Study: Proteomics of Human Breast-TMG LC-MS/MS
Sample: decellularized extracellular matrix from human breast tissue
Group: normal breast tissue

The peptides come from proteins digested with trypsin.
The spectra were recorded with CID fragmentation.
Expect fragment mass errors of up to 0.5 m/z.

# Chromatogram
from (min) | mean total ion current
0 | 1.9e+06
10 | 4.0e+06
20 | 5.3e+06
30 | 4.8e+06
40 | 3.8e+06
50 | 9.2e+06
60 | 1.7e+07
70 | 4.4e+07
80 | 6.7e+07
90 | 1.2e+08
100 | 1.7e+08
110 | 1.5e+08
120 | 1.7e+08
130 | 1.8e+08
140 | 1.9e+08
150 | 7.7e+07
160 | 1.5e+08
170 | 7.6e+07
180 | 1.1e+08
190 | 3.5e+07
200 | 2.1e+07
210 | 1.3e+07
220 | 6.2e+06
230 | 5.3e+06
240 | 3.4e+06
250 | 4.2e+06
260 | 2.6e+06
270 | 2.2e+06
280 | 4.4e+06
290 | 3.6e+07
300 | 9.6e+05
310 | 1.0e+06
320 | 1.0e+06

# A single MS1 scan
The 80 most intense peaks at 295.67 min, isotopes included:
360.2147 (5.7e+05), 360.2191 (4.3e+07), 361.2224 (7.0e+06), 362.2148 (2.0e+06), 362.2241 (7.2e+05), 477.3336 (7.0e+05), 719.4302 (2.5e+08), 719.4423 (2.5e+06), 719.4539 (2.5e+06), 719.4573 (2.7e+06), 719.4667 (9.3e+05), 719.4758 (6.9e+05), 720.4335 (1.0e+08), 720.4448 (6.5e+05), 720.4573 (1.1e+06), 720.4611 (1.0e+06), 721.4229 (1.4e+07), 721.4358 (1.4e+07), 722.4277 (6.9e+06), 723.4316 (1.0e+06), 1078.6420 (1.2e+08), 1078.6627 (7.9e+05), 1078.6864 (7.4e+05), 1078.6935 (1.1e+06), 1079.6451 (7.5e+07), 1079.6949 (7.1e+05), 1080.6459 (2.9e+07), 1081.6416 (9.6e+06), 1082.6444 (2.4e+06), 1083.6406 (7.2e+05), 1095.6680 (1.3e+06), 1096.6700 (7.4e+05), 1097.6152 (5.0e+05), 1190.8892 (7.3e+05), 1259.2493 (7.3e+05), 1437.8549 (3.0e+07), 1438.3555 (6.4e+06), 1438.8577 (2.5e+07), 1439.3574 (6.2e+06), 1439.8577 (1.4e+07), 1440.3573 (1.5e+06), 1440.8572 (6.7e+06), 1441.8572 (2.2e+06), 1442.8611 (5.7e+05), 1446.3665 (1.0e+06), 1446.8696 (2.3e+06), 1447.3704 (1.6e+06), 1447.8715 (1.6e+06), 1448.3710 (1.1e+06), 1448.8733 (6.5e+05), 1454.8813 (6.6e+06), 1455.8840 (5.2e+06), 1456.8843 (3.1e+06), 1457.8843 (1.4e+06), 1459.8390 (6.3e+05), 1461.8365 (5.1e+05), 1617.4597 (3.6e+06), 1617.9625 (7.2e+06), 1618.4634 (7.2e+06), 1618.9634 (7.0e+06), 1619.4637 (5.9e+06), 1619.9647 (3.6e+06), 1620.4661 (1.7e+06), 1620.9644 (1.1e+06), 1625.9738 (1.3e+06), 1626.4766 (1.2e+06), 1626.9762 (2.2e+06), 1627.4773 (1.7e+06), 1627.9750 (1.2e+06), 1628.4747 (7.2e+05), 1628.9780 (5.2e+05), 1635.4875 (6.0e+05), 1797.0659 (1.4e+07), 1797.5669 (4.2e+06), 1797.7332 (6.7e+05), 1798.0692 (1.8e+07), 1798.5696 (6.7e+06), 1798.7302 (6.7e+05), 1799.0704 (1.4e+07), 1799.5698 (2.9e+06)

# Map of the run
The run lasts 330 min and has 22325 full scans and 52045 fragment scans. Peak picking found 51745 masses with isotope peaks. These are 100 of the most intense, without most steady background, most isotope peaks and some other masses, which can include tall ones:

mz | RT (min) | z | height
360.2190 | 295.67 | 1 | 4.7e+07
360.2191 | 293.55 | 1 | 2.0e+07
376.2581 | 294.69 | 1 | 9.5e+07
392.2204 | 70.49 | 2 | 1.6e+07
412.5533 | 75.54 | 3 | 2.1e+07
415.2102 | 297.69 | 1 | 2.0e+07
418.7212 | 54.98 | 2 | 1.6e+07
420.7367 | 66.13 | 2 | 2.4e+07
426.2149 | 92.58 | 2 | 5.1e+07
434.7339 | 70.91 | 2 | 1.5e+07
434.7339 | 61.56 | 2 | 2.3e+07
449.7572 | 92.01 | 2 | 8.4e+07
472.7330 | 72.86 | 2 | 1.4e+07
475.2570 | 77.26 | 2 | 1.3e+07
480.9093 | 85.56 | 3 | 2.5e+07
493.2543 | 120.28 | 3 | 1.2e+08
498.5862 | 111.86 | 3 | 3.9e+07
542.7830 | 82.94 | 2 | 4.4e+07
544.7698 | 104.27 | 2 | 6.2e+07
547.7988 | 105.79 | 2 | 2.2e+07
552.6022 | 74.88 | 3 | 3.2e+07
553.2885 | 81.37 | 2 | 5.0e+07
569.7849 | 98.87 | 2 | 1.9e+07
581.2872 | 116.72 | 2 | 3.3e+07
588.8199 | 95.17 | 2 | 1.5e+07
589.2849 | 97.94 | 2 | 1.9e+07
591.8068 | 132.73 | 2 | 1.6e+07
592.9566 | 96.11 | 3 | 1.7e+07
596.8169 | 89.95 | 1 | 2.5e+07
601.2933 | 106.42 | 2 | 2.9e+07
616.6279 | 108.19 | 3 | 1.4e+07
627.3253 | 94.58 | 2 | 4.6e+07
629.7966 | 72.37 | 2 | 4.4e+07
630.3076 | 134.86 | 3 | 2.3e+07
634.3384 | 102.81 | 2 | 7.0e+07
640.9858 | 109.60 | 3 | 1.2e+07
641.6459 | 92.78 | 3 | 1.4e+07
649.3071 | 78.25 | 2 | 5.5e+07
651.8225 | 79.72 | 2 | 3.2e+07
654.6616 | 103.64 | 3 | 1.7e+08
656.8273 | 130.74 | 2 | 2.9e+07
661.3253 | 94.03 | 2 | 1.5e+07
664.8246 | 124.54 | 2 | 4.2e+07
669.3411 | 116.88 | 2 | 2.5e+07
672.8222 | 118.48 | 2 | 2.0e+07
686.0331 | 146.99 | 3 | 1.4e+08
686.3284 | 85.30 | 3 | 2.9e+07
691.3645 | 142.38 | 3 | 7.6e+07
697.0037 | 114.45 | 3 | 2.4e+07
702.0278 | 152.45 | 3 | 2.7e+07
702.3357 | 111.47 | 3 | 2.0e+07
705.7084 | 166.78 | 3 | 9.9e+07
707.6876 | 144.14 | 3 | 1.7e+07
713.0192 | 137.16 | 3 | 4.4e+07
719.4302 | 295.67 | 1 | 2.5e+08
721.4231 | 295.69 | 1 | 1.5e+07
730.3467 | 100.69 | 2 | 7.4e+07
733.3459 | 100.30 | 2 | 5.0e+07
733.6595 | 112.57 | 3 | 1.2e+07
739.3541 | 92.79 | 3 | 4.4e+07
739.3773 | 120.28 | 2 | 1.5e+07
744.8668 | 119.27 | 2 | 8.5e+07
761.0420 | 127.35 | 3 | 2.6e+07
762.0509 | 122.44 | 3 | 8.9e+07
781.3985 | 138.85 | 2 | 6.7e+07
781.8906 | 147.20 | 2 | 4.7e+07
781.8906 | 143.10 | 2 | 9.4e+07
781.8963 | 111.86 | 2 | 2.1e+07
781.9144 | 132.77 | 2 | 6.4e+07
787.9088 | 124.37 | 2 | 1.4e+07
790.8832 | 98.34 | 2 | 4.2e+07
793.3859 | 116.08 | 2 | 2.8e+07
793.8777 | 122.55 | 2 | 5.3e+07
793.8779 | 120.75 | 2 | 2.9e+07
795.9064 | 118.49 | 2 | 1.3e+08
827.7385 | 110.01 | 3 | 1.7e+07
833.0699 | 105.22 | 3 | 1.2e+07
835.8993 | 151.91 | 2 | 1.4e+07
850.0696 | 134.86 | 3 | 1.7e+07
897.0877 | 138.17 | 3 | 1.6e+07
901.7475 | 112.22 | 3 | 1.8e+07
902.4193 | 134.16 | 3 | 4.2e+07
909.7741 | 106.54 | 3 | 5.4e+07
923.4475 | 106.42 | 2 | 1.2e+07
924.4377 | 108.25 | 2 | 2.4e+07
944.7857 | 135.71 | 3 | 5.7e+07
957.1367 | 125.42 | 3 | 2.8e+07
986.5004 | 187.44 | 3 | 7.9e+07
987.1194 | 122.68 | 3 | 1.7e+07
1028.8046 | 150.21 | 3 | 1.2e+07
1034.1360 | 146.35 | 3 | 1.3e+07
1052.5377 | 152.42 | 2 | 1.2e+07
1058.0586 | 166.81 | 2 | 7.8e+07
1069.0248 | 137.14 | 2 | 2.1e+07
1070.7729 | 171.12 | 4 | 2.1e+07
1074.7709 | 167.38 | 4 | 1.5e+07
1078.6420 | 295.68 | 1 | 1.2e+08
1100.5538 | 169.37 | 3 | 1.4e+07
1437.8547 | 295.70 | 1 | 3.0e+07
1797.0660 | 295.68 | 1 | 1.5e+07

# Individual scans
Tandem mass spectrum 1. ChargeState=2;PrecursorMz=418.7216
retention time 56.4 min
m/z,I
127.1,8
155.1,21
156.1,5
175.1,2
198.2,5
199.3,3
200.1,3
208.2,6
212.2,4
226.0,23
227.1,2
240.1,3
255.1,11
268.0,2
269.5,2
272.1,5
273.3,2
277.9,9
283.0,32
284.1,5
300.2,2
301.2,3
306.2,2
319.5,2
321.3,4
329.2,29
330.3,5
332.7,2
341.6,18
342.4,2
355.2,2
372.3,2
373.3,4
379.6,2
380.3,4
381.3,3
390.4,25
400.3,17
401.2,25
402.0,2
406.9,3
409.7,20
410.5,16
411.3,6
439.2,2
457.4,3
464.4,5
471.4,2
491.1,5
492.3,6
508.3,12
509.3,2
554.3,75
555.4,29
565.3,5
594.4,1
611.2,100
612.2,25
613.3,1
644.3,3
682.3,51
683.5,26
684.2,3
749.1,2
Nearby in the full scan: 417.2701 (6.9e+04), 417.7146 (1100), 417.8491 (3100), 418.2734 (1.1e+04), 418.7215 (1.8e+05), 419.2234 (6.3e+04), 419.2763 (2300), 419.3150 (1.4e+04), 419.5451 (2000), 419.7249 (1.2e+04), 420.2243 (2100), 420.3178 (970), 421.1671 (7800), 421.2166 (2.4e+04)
Sequence: GPAGPQGPR
Confidence: 99%
Runners-up: n/a
Fragment assignments: 127.1 [a2+] | 155.1 [b2+] | 175.1 [y1+] | 198.2 [a3+] | 226.0 [b3+] | 255.1 [y2-NH3+ or a4+] | 272.1 [y2+] | 277.9 [y5++] | 283.0 [b4+] | 329.2 [y3+] | 341.6 [y7++] | 380.3 [b5+] | 390.4 [y8++] | 409.7 [prec-H2O++] | 457.4 [y4+] | 491.1 [b6-NH3+] | 508.3 [b6+] | 509.3 [b6+ 13C] | 554.3 [y5+] | 555.4 [y5+ 13C] | 565.3 [b7+] | 611.2 [y6+] | 612.2 [y6+ 13C] | 644.3 [b8-H2O+] | 682.3 [y7+] | 683.5 [y7+ 13C]

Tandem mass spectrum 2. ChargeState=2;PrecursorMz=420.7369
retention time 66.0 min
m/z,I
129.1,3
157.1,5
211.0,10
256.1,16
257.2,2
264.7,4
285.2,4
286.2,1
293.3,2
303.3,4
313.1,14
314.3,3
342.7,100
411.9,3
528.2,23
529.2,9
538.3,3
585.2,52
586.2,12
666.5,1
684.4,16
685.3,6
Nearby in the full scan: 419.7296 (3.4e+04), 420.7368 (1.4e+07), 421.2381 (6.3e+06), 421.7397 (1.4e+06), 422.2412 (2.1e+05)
Sequence: GVVGPQGAR
Confidence: 99%
Runners-up: n/a
Fragment assignments: 129.1 [a2+] | 256.1 [b3+] | 264.7 [y5++] | 293.3 [y6++] | 303.3 [y3+] | 313.1 [b4+] | 342.7 [y7++] | 411.9 [prec-H2O++] | 528.2 [y5+] | 529.2 [y5+ 13C] | 538.3 [b6+] | 585.2 [y6+] | 586.2 [y6+ 13C] | 684.4 [y7+] | 685.3 [y7+ 13C]

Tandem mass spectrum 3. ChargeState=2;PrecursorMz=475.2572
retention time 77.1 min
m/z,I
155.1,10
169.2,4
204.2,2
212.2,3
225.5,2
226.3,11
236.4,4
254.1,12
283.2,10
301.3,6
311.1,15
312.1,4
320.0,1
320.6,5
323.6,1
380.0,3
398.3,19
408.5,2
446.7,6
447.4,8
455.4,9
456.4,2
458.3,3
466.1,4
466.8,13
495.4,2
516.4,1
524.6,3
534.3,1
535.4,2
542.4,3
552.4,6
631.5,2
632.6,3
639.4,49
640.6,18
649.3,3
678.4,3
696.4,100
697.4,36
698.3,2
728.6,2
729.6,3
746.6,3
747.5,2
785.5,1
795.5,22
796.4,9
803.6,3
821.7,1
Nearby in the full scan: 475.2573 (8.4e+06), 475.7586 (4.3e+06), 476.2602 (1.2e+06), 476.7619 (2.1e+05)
Sequence: GPVGPSGPPGK
Confidence: 99%
Runners-up: n/a
Fragment assignments: 155.1 [b2+] | 226.3 [a3+] | 254.1 [b3+] | 283.2 [a4+ or y3-H2O+] | 301.3 [y3+] | 311.1 [b4+] | 398.3 [y4+] | 446.7 [y10++] | 455.4 [y5+] | 456.4 [y5+ 13C] | 542.4 [y6+] | 552.4 [b7+] | 639.4 [y7+] | 649.3 [b8+] | 678.4 [y8-H2O+] | 696.4 [y8+] | 697.4 [y8+ 13C] | 746.6 [b9+] | 795.5 [y9+] | 796.4 [y9+ 13C]

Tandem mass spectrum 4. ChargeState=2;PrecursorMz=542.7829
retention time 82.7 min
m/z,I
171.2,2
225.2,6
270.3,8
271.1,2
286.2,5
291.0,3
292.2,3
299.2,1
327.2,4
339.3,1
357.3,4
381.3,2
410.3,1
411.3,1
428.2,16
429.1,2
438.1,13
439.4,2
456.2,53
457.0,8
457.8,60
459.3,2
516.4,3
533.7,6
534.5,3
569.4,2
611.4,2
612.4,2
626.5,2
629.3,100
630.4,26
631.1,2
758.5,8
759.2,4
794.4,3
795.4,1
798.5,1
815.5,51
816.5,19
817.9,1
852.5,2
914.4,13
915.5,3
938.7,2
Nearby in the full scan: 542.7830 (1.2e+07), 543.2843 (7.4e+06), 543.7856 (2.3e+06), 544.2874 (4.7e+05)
Sequence: GLVGEP[Oxidation]GPAGSK
Confidence: 90%
Runners-up: n/a
Fragment assignments: 171.2 [b2+] | 270.3 [b3+] | 291.0 [y3+] | 327.2 [b4+] | 428.2 [a5+] | 438.1 [b5-H2O+] | 456.2 [b5+] | 457.0 [b5+ 13C] | 457.8 [y10++] | 459.3 [y5+] | 516.4 [y6+] | 611.4 [y7-H2O+] | 629.3 [y7+] | 630.4 [y7+ 13C] | 758.5 [y8+] | 794.4 [b9+] | 795.4 [b9+ 13C] | 815.5 [y9+] | 816.5 [y9+ 13C] | 914.4 [y10+] | 915.5 [y10+ 13C] | 938.7 [b11+]

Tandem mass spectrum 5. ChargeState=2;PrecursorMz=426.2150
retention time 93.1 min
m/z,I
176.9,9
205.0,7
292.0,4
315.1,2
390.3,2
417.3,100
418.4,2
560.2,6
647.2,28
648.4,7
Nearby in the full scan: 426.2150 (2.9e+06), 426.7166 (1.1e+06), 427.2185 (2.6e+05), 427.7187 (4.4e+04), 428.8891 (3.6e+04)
Sequence: GFSGLDGAK
Confidence: 90%
Runners-up: n/a
Fragment assignments: 176.9 [a2+] | 205.0 [b2+] | 292.0 [b3+] | 390.3 [y4+] | 417.3 [prec-H2O++] | 560.2 [y6+] | 647.2 [y7+] | 648.4 [y7+ 13C]

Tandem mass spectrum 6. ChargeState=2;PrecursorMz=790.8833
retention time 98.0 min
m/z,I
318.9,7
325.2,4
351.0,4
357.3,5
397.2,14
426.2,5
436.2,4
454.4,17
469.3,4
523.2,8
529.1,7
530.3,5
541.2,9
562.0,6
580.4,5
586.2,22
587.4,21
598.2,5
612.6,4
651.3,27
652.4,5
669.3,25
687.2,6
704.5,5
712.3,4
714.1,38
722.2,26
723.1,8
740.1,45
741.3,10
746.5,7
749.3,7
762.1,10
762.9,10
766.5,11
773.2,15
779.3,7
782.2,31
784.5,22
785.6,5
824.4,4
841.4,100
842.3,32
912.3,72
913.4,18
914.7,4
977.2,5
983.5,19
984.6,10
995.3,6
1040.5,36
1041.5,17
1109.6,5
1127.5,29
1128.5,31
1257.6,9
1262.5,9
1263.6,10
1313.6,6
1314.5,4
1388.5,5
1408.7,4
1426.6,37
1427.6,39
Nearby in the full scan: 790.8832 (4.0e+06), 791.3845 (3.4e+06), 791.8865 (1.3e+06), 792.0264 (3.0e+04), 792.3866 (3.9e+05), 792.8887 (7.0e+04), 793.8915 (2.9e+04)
Sequence: GPP[Oxidation]GESGAAGPTGPIGSR
Confidence: 90%
Runners-up: n/a
Fragment assignments: 318.9 [y3+] | 325.2 [b4+] | 426.2 [a5+] | 436.2 [b5-H2O+] | 454.4 [b5+] | 523.2 [b6-H2O+] | 529.1 [y5+] | 541.2 [b6+] | 586.2 [y6+] | 598.2 [b7+] | 651.3 [b8-H2O+] | 652.4 [b8-H2O+ 13C] | 669.3 [b8+ or y7-H2O+] | 687.2 [y7+] | 712.3 [a9+] | 714.1 [y16++] | 722.2 [b9-H2O+] | 723.1 [b9-H2O+ 13C] | 740.1 [b9+] | 741.3 [b9+ 13C] | 762.1 [y17++] | 766.5 [y8-H2O+] | 779.3 [b10-H2O+] | 782.2 [prec-H2O++] | 784.5 [y8+] | 785.6 [y8+ 13C] | 824.4 [y9-NH3+] | 841.4 [y9+] | 842.3 [y9+ 13C] | 912.3 [y10+] | 913.4 [y10+ 13C] | 977.2 [b12-H2O+] | 983.5 [y11+] | 984.6 [y11+ 13C] | 995.3 [b12+] | 1040.5 [y12+] | 1041.5 [y12+ 13C] | 1109.6 [y13-H2O+] | 1127.5 [y13+] | 1262.5 [b15+] | 1313.6 [y15+] | 1314.5 [y15+ 13C] | 1388.5 [b17-H2O+] | 1408.7 [y16-H2O+] | 1426.6 [y16+] | 1427.6 [y16+ 13C]

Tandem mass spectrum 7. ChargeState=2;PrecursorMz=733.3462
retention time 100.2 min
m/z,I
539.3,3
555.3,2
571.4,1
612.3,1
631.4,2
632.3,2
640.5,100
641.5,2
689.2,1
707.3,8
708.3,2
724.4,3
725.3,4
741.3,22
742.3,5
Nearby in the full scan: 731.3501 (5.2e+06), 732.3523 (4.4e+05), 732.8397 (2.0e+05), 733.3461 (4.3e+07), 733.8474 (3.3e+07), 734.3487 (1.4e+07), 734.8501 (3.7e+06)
Sequence: GEP[Oxidation]GPTGLP[Oxidation]GPP[Oxidation]GER
Confidence: 30%
Runners-up: n/a
Fragment assignments: 555.3 [b6+] | 612.3 [b7+] | 640.5 [y13++] | 707.3 [b8-H2O+] | 725.3 [b8+] | 741.3 [y7+] | 742.3 [y7+ 13C]

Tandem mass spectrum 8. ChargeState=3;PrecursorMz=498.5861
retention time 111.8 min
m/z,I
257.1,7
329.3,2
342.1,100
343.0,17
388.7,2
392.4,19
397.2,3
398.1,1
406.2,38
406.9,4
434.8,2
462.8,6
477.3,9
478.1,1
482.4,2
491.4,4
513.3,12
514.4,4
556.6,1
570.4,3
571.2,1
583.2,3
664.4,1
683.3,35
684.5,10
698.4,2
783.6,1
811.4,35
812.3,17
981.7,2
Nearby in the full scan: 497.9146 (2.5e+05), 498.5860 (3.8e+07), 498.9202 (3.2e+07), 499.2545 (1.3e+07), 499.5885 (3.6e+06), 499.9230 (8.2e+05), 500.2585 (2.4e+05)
Sequence: GLHGEFGLP[Oxidation]GP[Oxidation]AGPR
Confidence: 35%
Runners-up: n/a
Fragment assignments: 257.1 [y5++] | 329.3 [y3+] | 342.1 [y7++] | 397.2 [b8-H2O++] | 406.2 [b8++] | 462.8 [b9++] | 491.4 [b10++] | 513.3 [y5+] | 514.4 [y5+ 13C] | 570.4 [y6+] | 571.2 [y6+ 13C] | 583.2 [b12++] | 683.3 [y7+] | 684.5 [y7+ 13C] | 698.4 [b7+] | 811.4 [b8+] | 812.3 [b8+ 13C]

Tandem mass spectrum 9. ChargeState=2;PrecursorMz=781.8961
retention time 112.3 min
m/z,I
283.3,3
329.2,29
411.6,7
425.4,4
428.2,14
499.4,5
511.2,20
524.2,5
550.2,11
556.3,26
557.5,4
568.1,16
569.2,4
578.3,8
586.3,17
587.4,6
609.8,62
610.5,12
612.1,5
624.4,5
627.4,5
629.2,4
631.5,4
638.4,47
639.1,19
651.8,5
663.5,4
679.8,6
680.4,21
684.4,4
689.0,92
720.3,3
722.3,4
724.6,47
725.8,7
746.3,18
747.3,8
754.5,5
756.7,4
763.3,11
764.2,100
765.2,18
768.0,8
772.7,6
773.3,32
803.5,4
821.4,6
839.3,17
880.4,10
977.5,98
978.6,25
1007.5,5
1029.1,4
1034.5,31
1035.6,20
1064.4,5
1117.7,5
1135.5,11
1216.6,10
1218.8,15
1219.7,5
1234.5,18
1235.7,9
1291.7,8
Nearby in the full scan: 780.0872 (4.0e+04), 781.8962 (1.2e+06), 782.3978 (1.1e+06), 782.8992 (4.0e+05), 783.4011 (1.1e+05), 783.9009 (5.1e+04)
Sequence: GETGPSGPVGPAGAVGPR
Confidence: 99%
Runners-up: n/a
Fragment assignments: 329.2 [y3+] | 428.2 [y4+] | 499.4 [y5+] | 511.2 [b6-H2O+] | 556.3 [y6+] | 557.5 [y6+ 13C] | 568.1 [b7-H2O+] | 586.3 [b7+] | 587.4 [b7+ 13C] | 609.8 [y14++] | 627.4 [y7+] | 638.4 [y15++] | 689.0 [y16++] | 821.4 [b10-H2O+] | 839.3 [b10+] | 880.4 [y10+] | 977.5 [y11+] | 978.6 [y11+ 13C] | 1007.5 [b12+] | 1034.5 [y12+] | 1035.6 [y12+ 13C] | 1064.4 [b13+] | 1117.7 [b14-H2O+] | 1135.5 [b14+] | 1216.6 [b15-H2O+] | 1218.8 [y14+] | 1219.7 [y14+ 13C] | 1234.5 [b15+] | 1235.7 [b15+ 13C] | 1291.7 [b16+]

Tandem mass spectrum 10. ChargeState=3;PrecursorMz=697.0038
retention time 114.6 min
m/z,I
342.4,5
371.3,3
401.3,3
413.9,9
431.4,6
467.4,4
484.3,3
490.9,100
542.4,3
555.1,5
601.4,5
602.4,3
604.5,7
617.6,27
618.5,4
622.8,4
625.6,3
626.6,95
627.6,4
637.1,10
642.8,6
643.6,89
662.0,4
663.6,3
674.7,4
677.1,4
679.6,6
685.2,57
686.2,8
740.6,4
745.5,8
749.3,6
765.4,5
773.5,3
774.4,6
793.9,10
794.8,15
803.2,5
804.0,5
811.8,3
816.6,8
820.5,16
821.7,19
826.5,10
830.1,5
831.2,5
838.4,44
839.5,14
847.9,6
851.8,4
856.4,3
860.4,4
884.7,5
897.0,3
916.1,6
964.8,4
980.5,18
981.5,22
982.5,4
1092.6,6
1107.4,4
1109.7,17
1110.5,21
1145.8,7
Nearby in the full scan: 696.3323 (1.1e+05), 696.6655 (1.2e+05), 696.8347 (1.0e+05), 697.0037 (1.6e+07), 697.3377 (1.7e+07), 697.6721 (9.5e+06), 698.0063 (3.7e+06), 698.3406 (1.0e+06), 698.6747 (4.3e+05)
Sequence: GSPGADGPAGAP[Oxidation]GTPGPQGIAGQR
Confidence: 40%
Runners-up: n/a
Fragment assignments: 413.9 [y8++] | 431.4 [y4+] | 490.9 [y10++] | 542.4 [b7+] | 601.4 [y6+] | 617.6 [y13-H2O++] | 626.6 [y13++] | 662.0 [y14++] | 749.3 [b10-H2O+] | 793.9 [y18-H2O++] | 803.2 [y18++] | 820.5 [b11-H2O+] | 826.5 [y8+] | 838.4 [b11+] | 839.5 [b11+ 13C] | 980.5 [y10+] | 1109.7 [b14+]

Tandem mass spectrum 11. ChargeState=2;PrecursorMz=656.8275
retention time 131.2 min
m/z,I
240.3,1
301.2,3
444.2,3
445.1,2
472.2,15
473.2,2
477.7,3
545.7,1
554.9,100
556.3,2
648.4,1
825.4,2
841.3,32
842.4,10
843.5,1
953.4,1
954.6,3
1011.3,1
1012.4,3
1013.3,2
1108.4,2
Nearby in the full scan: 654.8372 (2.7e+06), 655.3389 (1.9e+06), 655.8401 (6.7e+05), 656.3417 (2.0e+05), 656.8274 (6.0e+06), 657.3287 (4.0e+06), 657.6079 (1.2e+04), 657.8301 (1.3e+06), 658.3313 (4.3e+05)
Sequence: GFPGLP[Oxidation]GPSGEPGK
Confidence: 35%
Runners-up: n/a
Fragment assignments: 301.2 [y3+] | 444.2 [a5+] | 472.2 [b5+] | 473.2 [b5+ 13C] | 477.7 [y10++] | 554.9 [y12++] | 841.3 [y9+] | 842.4 [y9+ 13C] | 954.6 [y10+] | 1012.4 [b11+] | 1013.3 [b11+ 13C]

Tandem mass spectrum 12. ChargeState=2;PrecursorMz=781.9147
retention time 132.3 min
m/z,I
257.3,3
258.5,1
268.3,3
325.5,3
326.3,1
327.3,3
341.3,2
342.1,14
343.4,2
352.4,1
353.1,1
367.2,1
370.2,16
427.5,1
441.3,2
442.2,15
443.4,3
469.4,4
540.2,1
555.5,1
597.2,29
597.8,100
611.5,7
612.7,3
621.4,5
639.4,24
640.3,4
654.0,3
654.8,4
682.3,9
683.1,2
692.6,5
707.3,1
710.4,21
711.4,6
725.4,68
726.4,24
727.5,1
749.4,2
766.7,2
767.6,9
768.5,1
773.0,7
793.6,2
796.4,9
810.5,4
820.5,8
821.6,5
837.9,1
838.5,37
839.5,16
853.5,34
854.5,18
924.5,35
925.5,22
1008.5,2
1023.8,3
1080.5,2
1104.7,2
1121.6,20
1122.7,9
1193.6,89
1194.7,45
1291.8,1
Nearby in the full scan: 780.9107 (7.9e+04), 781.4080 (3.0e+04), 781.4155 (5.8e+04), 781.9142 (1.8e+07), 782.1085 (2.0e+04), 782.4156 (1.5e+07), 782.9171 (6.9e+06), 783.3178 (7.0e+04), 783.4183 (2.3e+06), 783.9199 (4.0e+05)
Sequence: GAAGLP[Oxidation]GVAGAP[Oxidation]GLP[Oxidation]GPR
Confidence: 70%
Runners-up: n/a
Fragment assignments: 257.3 [b4+] | 342.1 [a5+] | 370.2 [b5+] | 442.2 [y4+] | 443.4 [y4+ 13C] | 597.8 [y13++] | 611.5 [a8+] | 621.4 [b8-H2O+] | 639.4 [b8+] | 640.3 [b8+ 13C] | 654.0 [y14++] | 682.3 [y15++ or a9+] | 710.4 [b9+] | 711.4 [b9+ 13C] | 725.4 [y7+] | 726.4 [y7+ 13C] | 749.4 [b10-H2O+] | 767.6 [b10+] | 768.5 [b10+ 13C] | 773.0 [prec-H2O++] | 796.4 [y8+] | 810.5 [a11+] | 820.5 [b11-H2O+] | 821.6 [b11-H2O+ 13C] | 838.5 [b11+] | 839.5 [b11+ 13C] | 853.5 [y9+] | 854.5 [y9+ 13C] | 924.5 [y10+] | 925.5 [y10+ 13C] | 1008.5 [b13+] | 1080.5 [y12+] | 1121.6 [b14+] | 1122.7 [b14+ 13C] | 1193.6 [y13+] | 1194.7 [y13+ 13C]

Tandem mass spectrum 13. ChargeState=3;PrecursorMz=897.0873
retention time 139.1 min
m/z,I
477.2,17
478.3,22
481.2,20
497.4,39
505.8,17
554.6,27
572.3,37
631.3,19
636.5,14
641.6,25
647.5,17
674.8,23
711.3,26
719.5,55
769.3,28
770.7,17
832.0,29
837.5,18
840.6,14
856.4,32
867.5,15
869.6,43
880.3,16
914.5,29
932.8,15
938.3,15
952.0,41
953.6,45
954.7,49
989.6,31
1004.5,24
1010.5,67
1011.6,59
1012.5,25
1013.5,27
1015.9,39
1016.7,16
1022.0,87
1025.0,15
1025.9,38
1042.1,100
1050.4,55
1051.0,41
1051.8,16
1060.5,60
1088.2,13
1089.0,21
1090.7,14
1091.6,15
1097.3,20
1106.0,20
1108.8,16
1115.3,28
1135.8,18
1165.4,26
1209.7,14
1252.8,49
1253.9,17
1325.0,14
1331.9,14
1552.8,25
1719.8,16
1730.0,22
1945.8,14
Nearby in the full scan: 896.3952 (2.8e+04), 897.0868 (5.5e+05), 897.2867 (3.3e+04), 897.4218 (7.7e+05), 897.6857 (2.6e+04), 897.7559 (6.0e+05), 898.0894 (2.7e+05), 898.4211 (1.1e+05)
Sequence: GFSGLQGPP[Oxidation]GPPGSP[Oxidation]GEQGPSGASGPAGPR
Confidence: 45%
Runners-up: GFSGLQGPPGPP[Oxidation]GSP[Oxidation]GEQGPSGASGPAGPR (20%)
These differ only in where the modification sits.
Fragment assignments (best match): 497.4 [y5+] | 505.8 [y12++] | 554.6 [y6+] | 641.6 [y7+] | 647.5 [b7+] | 719.5 [y16++] | 769.3 [y9+] | 856.4 [y10+] | 914.5 [b10+] | 952.0 [b21-H2O++] | 953.6 [y11+] | 989.6 [b22++] | 1010.5 [y12+] | 1015.9 [b23-H2O++] | 1022.0 [y23++] | 1025.0 [b23++] | 1050.4 [y24++] | 1088.2 [b25-H2O++] | 1090.7 [b12-H2O+] | 1091.6 [b12-NH3+] | 1097.3 [b25++] | 1108.8 [b12+] | 1209.7 [b28++] | 1252.8 [b14+] | 1253.9 [b14+ 13C] | 1945.8 [y22+]

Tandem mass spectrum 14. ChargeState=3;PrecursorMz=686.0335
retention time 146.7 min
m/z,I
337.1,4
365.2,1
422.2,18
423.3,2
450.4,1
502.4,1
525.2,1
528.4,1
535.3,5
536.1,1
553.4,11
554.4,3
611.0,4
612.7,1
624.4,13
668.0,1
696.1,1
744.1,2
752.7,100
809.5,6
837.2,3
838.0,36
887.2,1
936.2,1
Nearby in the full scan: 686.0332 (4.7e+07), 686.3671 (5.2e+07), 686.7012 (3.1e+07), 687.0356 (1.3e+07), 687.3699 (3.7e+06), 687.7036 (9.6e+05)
Sequence: EGPVGLP[Oxidation]GIDGRPGPIGPAGAR
Confidence: 35%
Runners-up: n/a
Fragment assignments: 422.2 [b5-H2O+] | 423.3 [b5-H2O+ 13C] | 535.3 [b6-H2O+] | 536.1 [b6-H2O+ 13C] | 553.4 [b6+ or y12++] | 611.0 [y13++] | 624.4 [y7-NH3+ or y20+++] | 752.7 [y16++]

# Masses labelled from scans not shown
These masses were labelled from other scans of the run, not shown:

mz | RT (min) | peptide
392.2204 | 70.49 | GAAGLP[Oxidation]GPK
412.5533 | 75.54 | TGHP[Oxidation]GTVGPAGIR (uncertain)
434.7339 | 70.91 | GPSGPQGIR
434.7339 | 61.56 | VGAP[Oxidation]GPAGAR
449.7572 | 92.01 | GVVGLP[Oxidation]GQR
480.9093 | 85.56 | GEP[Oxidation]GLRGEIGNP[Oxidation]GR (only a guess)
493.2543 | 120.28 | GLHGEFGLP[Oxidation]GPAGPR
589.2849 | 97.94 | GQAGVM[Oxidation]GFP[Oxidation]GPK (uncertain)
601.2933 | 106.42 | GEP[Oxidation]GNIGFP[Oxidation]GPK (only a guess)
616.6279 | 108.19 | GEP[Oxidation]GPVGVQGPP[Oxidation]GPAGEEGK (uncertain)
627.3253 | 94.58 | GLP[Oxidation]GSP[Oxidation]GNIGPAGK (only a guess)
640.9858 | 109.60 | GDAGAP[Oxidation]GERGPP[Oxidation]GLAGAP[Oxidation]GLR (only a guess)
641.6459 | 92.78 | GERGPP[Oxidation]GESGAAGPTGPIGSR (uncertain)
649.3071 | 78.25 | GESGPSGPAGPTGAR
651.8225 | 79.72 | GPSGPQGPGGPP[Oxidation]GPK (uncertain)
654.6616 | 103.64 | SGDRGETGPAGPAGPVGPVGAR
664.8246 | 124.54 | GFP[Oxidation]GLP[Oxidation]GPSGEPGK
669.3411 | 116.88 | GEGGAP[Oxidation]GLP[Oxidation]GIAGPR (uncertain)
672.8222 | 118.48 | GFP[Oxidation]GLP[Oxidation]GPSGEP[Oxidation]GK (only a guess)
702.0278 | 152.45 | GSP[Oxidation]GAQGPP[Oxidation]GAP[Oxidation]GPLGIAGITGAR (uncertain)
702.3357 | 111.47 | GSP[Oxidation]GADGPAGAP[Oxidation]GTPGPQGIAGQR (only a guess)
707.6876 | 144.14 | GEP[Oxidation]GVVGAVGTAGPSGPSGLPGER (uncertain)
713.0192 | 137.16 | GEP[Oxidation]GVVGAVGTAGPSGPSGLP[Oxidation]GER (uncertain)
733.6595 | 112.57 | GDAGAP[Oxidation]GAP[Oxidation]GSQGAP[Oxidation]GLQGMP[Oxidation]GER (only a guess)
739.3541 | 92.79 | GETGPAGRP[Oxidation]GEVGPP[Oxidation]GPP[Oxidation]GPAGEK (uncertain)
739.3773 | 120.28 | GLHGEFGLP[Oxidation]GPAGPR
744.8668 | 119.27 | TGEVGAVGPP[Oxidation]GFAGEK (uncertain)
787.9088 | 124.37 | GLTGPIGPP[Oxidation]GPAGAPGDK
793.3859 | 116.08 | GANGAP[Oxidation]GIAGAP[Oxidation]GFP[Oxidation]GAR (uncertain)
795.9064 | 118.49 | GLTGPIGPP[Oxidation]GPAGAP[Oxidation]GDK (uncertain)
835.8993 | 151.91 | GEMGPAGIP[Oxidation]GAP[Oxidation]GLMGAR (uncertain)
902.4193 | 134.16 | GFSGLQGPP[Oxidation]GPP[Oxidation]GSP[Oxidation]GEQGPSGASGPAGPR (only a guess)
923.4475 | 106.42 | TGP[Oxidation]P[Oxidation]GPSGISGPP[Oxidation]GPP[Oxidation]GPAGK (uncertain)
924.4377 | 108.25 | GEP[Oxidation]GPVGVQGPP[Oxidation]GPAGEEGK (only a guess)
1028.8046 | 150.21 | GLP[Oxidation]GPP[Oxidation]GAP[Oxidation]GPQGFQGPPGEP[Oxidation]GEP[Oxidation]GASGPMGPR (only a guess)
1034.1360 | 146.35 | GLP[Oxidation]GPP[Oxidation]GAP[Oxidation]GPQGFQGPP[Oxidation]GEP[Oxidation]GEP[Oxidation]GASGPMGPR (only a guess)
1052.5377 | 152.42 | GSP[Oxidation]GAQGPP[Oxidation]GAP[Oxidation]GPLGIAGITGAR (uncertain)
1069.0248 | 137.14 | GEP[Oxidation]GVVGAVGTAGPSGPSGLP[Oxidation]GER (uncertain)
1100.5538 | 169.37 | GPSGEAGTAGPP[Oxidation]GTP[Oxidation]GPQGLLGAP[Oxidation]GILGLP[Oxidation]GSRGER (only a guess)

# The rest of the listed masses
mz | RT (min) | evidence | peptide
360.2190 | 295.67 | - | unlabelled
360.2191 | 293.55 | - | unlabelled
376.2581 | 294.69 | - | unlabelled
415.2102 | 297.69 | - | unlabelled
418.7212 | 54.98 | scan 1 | GPAGPQGPR
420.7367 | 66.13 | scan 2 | GVVGPQGAR
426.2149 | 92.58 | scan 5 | GFSGLDGAK
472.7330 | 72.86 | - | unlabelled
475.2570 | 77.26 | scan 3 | GPVGPSGPPGK
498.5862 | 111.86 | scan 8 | GLHGEFGLP[Oxidation]GP[Oxidation]AGPR (only a guess)
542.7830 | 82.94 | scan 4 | GLVGEP[Oxidation]GPAGSK
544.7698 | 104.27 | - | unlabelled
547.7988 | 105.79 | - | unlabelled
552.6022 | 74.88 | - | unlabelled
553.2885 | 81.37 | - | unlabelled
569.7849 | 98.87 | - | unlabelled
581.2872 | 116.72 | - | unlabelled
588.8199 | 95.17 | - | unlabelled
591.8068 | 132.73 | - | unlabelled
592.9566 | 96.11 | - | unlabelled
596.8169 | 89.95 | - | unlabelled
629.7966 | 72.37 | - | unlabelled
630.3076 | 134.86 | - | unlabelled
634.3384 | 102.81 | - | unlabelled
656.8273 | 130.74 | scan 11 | GFPGLP[Oxidation]GPSGEPGK (only a guess)
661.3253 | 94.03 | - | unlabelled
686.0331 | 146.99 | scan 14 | EGPVGLP[Oxidation]GIDGRPGPIGPAGAR (only a guess)
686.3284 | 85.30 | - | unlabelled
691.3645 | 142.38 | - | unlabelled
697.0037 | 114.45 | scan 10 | GSPGADGPAGAP[Oxidation]GTPGPQGIAGQR (only a guess)
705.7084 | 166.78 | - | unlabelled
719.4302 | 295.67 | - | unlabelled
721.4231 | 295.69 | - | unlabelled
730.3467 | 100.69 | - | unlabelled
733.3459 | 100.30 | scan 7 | GEP[Oxidation]GPTGLP[Oxidation]GPP[Oxidation]GER (only a guess)
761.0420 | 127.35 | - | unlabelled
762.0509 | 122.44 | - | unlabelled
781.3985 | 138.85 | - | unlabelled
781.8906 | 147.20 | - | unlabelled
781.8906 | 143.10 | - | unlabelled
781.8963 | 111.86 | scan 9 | GETGPSGPVGPAGAVGPR
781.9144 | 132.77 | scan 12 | GAAGLP[Oxidation]GVAGAP[Oxidation]GLP[Oxidation]GPR (uncertain)
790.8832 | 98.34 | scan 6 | GPP[Oxidation]GESGAAGPTGPIGSR
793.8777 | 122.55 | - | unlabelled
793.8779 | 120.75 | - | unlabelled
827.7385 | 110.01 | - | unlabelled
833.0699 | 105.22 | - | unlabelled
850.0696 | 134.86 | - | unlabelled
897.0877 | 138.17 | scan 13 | GFSGLQGPP[Oxidation]GPPGSP[Oxidation]GEQGPSGASGPAGPR (only a guess)
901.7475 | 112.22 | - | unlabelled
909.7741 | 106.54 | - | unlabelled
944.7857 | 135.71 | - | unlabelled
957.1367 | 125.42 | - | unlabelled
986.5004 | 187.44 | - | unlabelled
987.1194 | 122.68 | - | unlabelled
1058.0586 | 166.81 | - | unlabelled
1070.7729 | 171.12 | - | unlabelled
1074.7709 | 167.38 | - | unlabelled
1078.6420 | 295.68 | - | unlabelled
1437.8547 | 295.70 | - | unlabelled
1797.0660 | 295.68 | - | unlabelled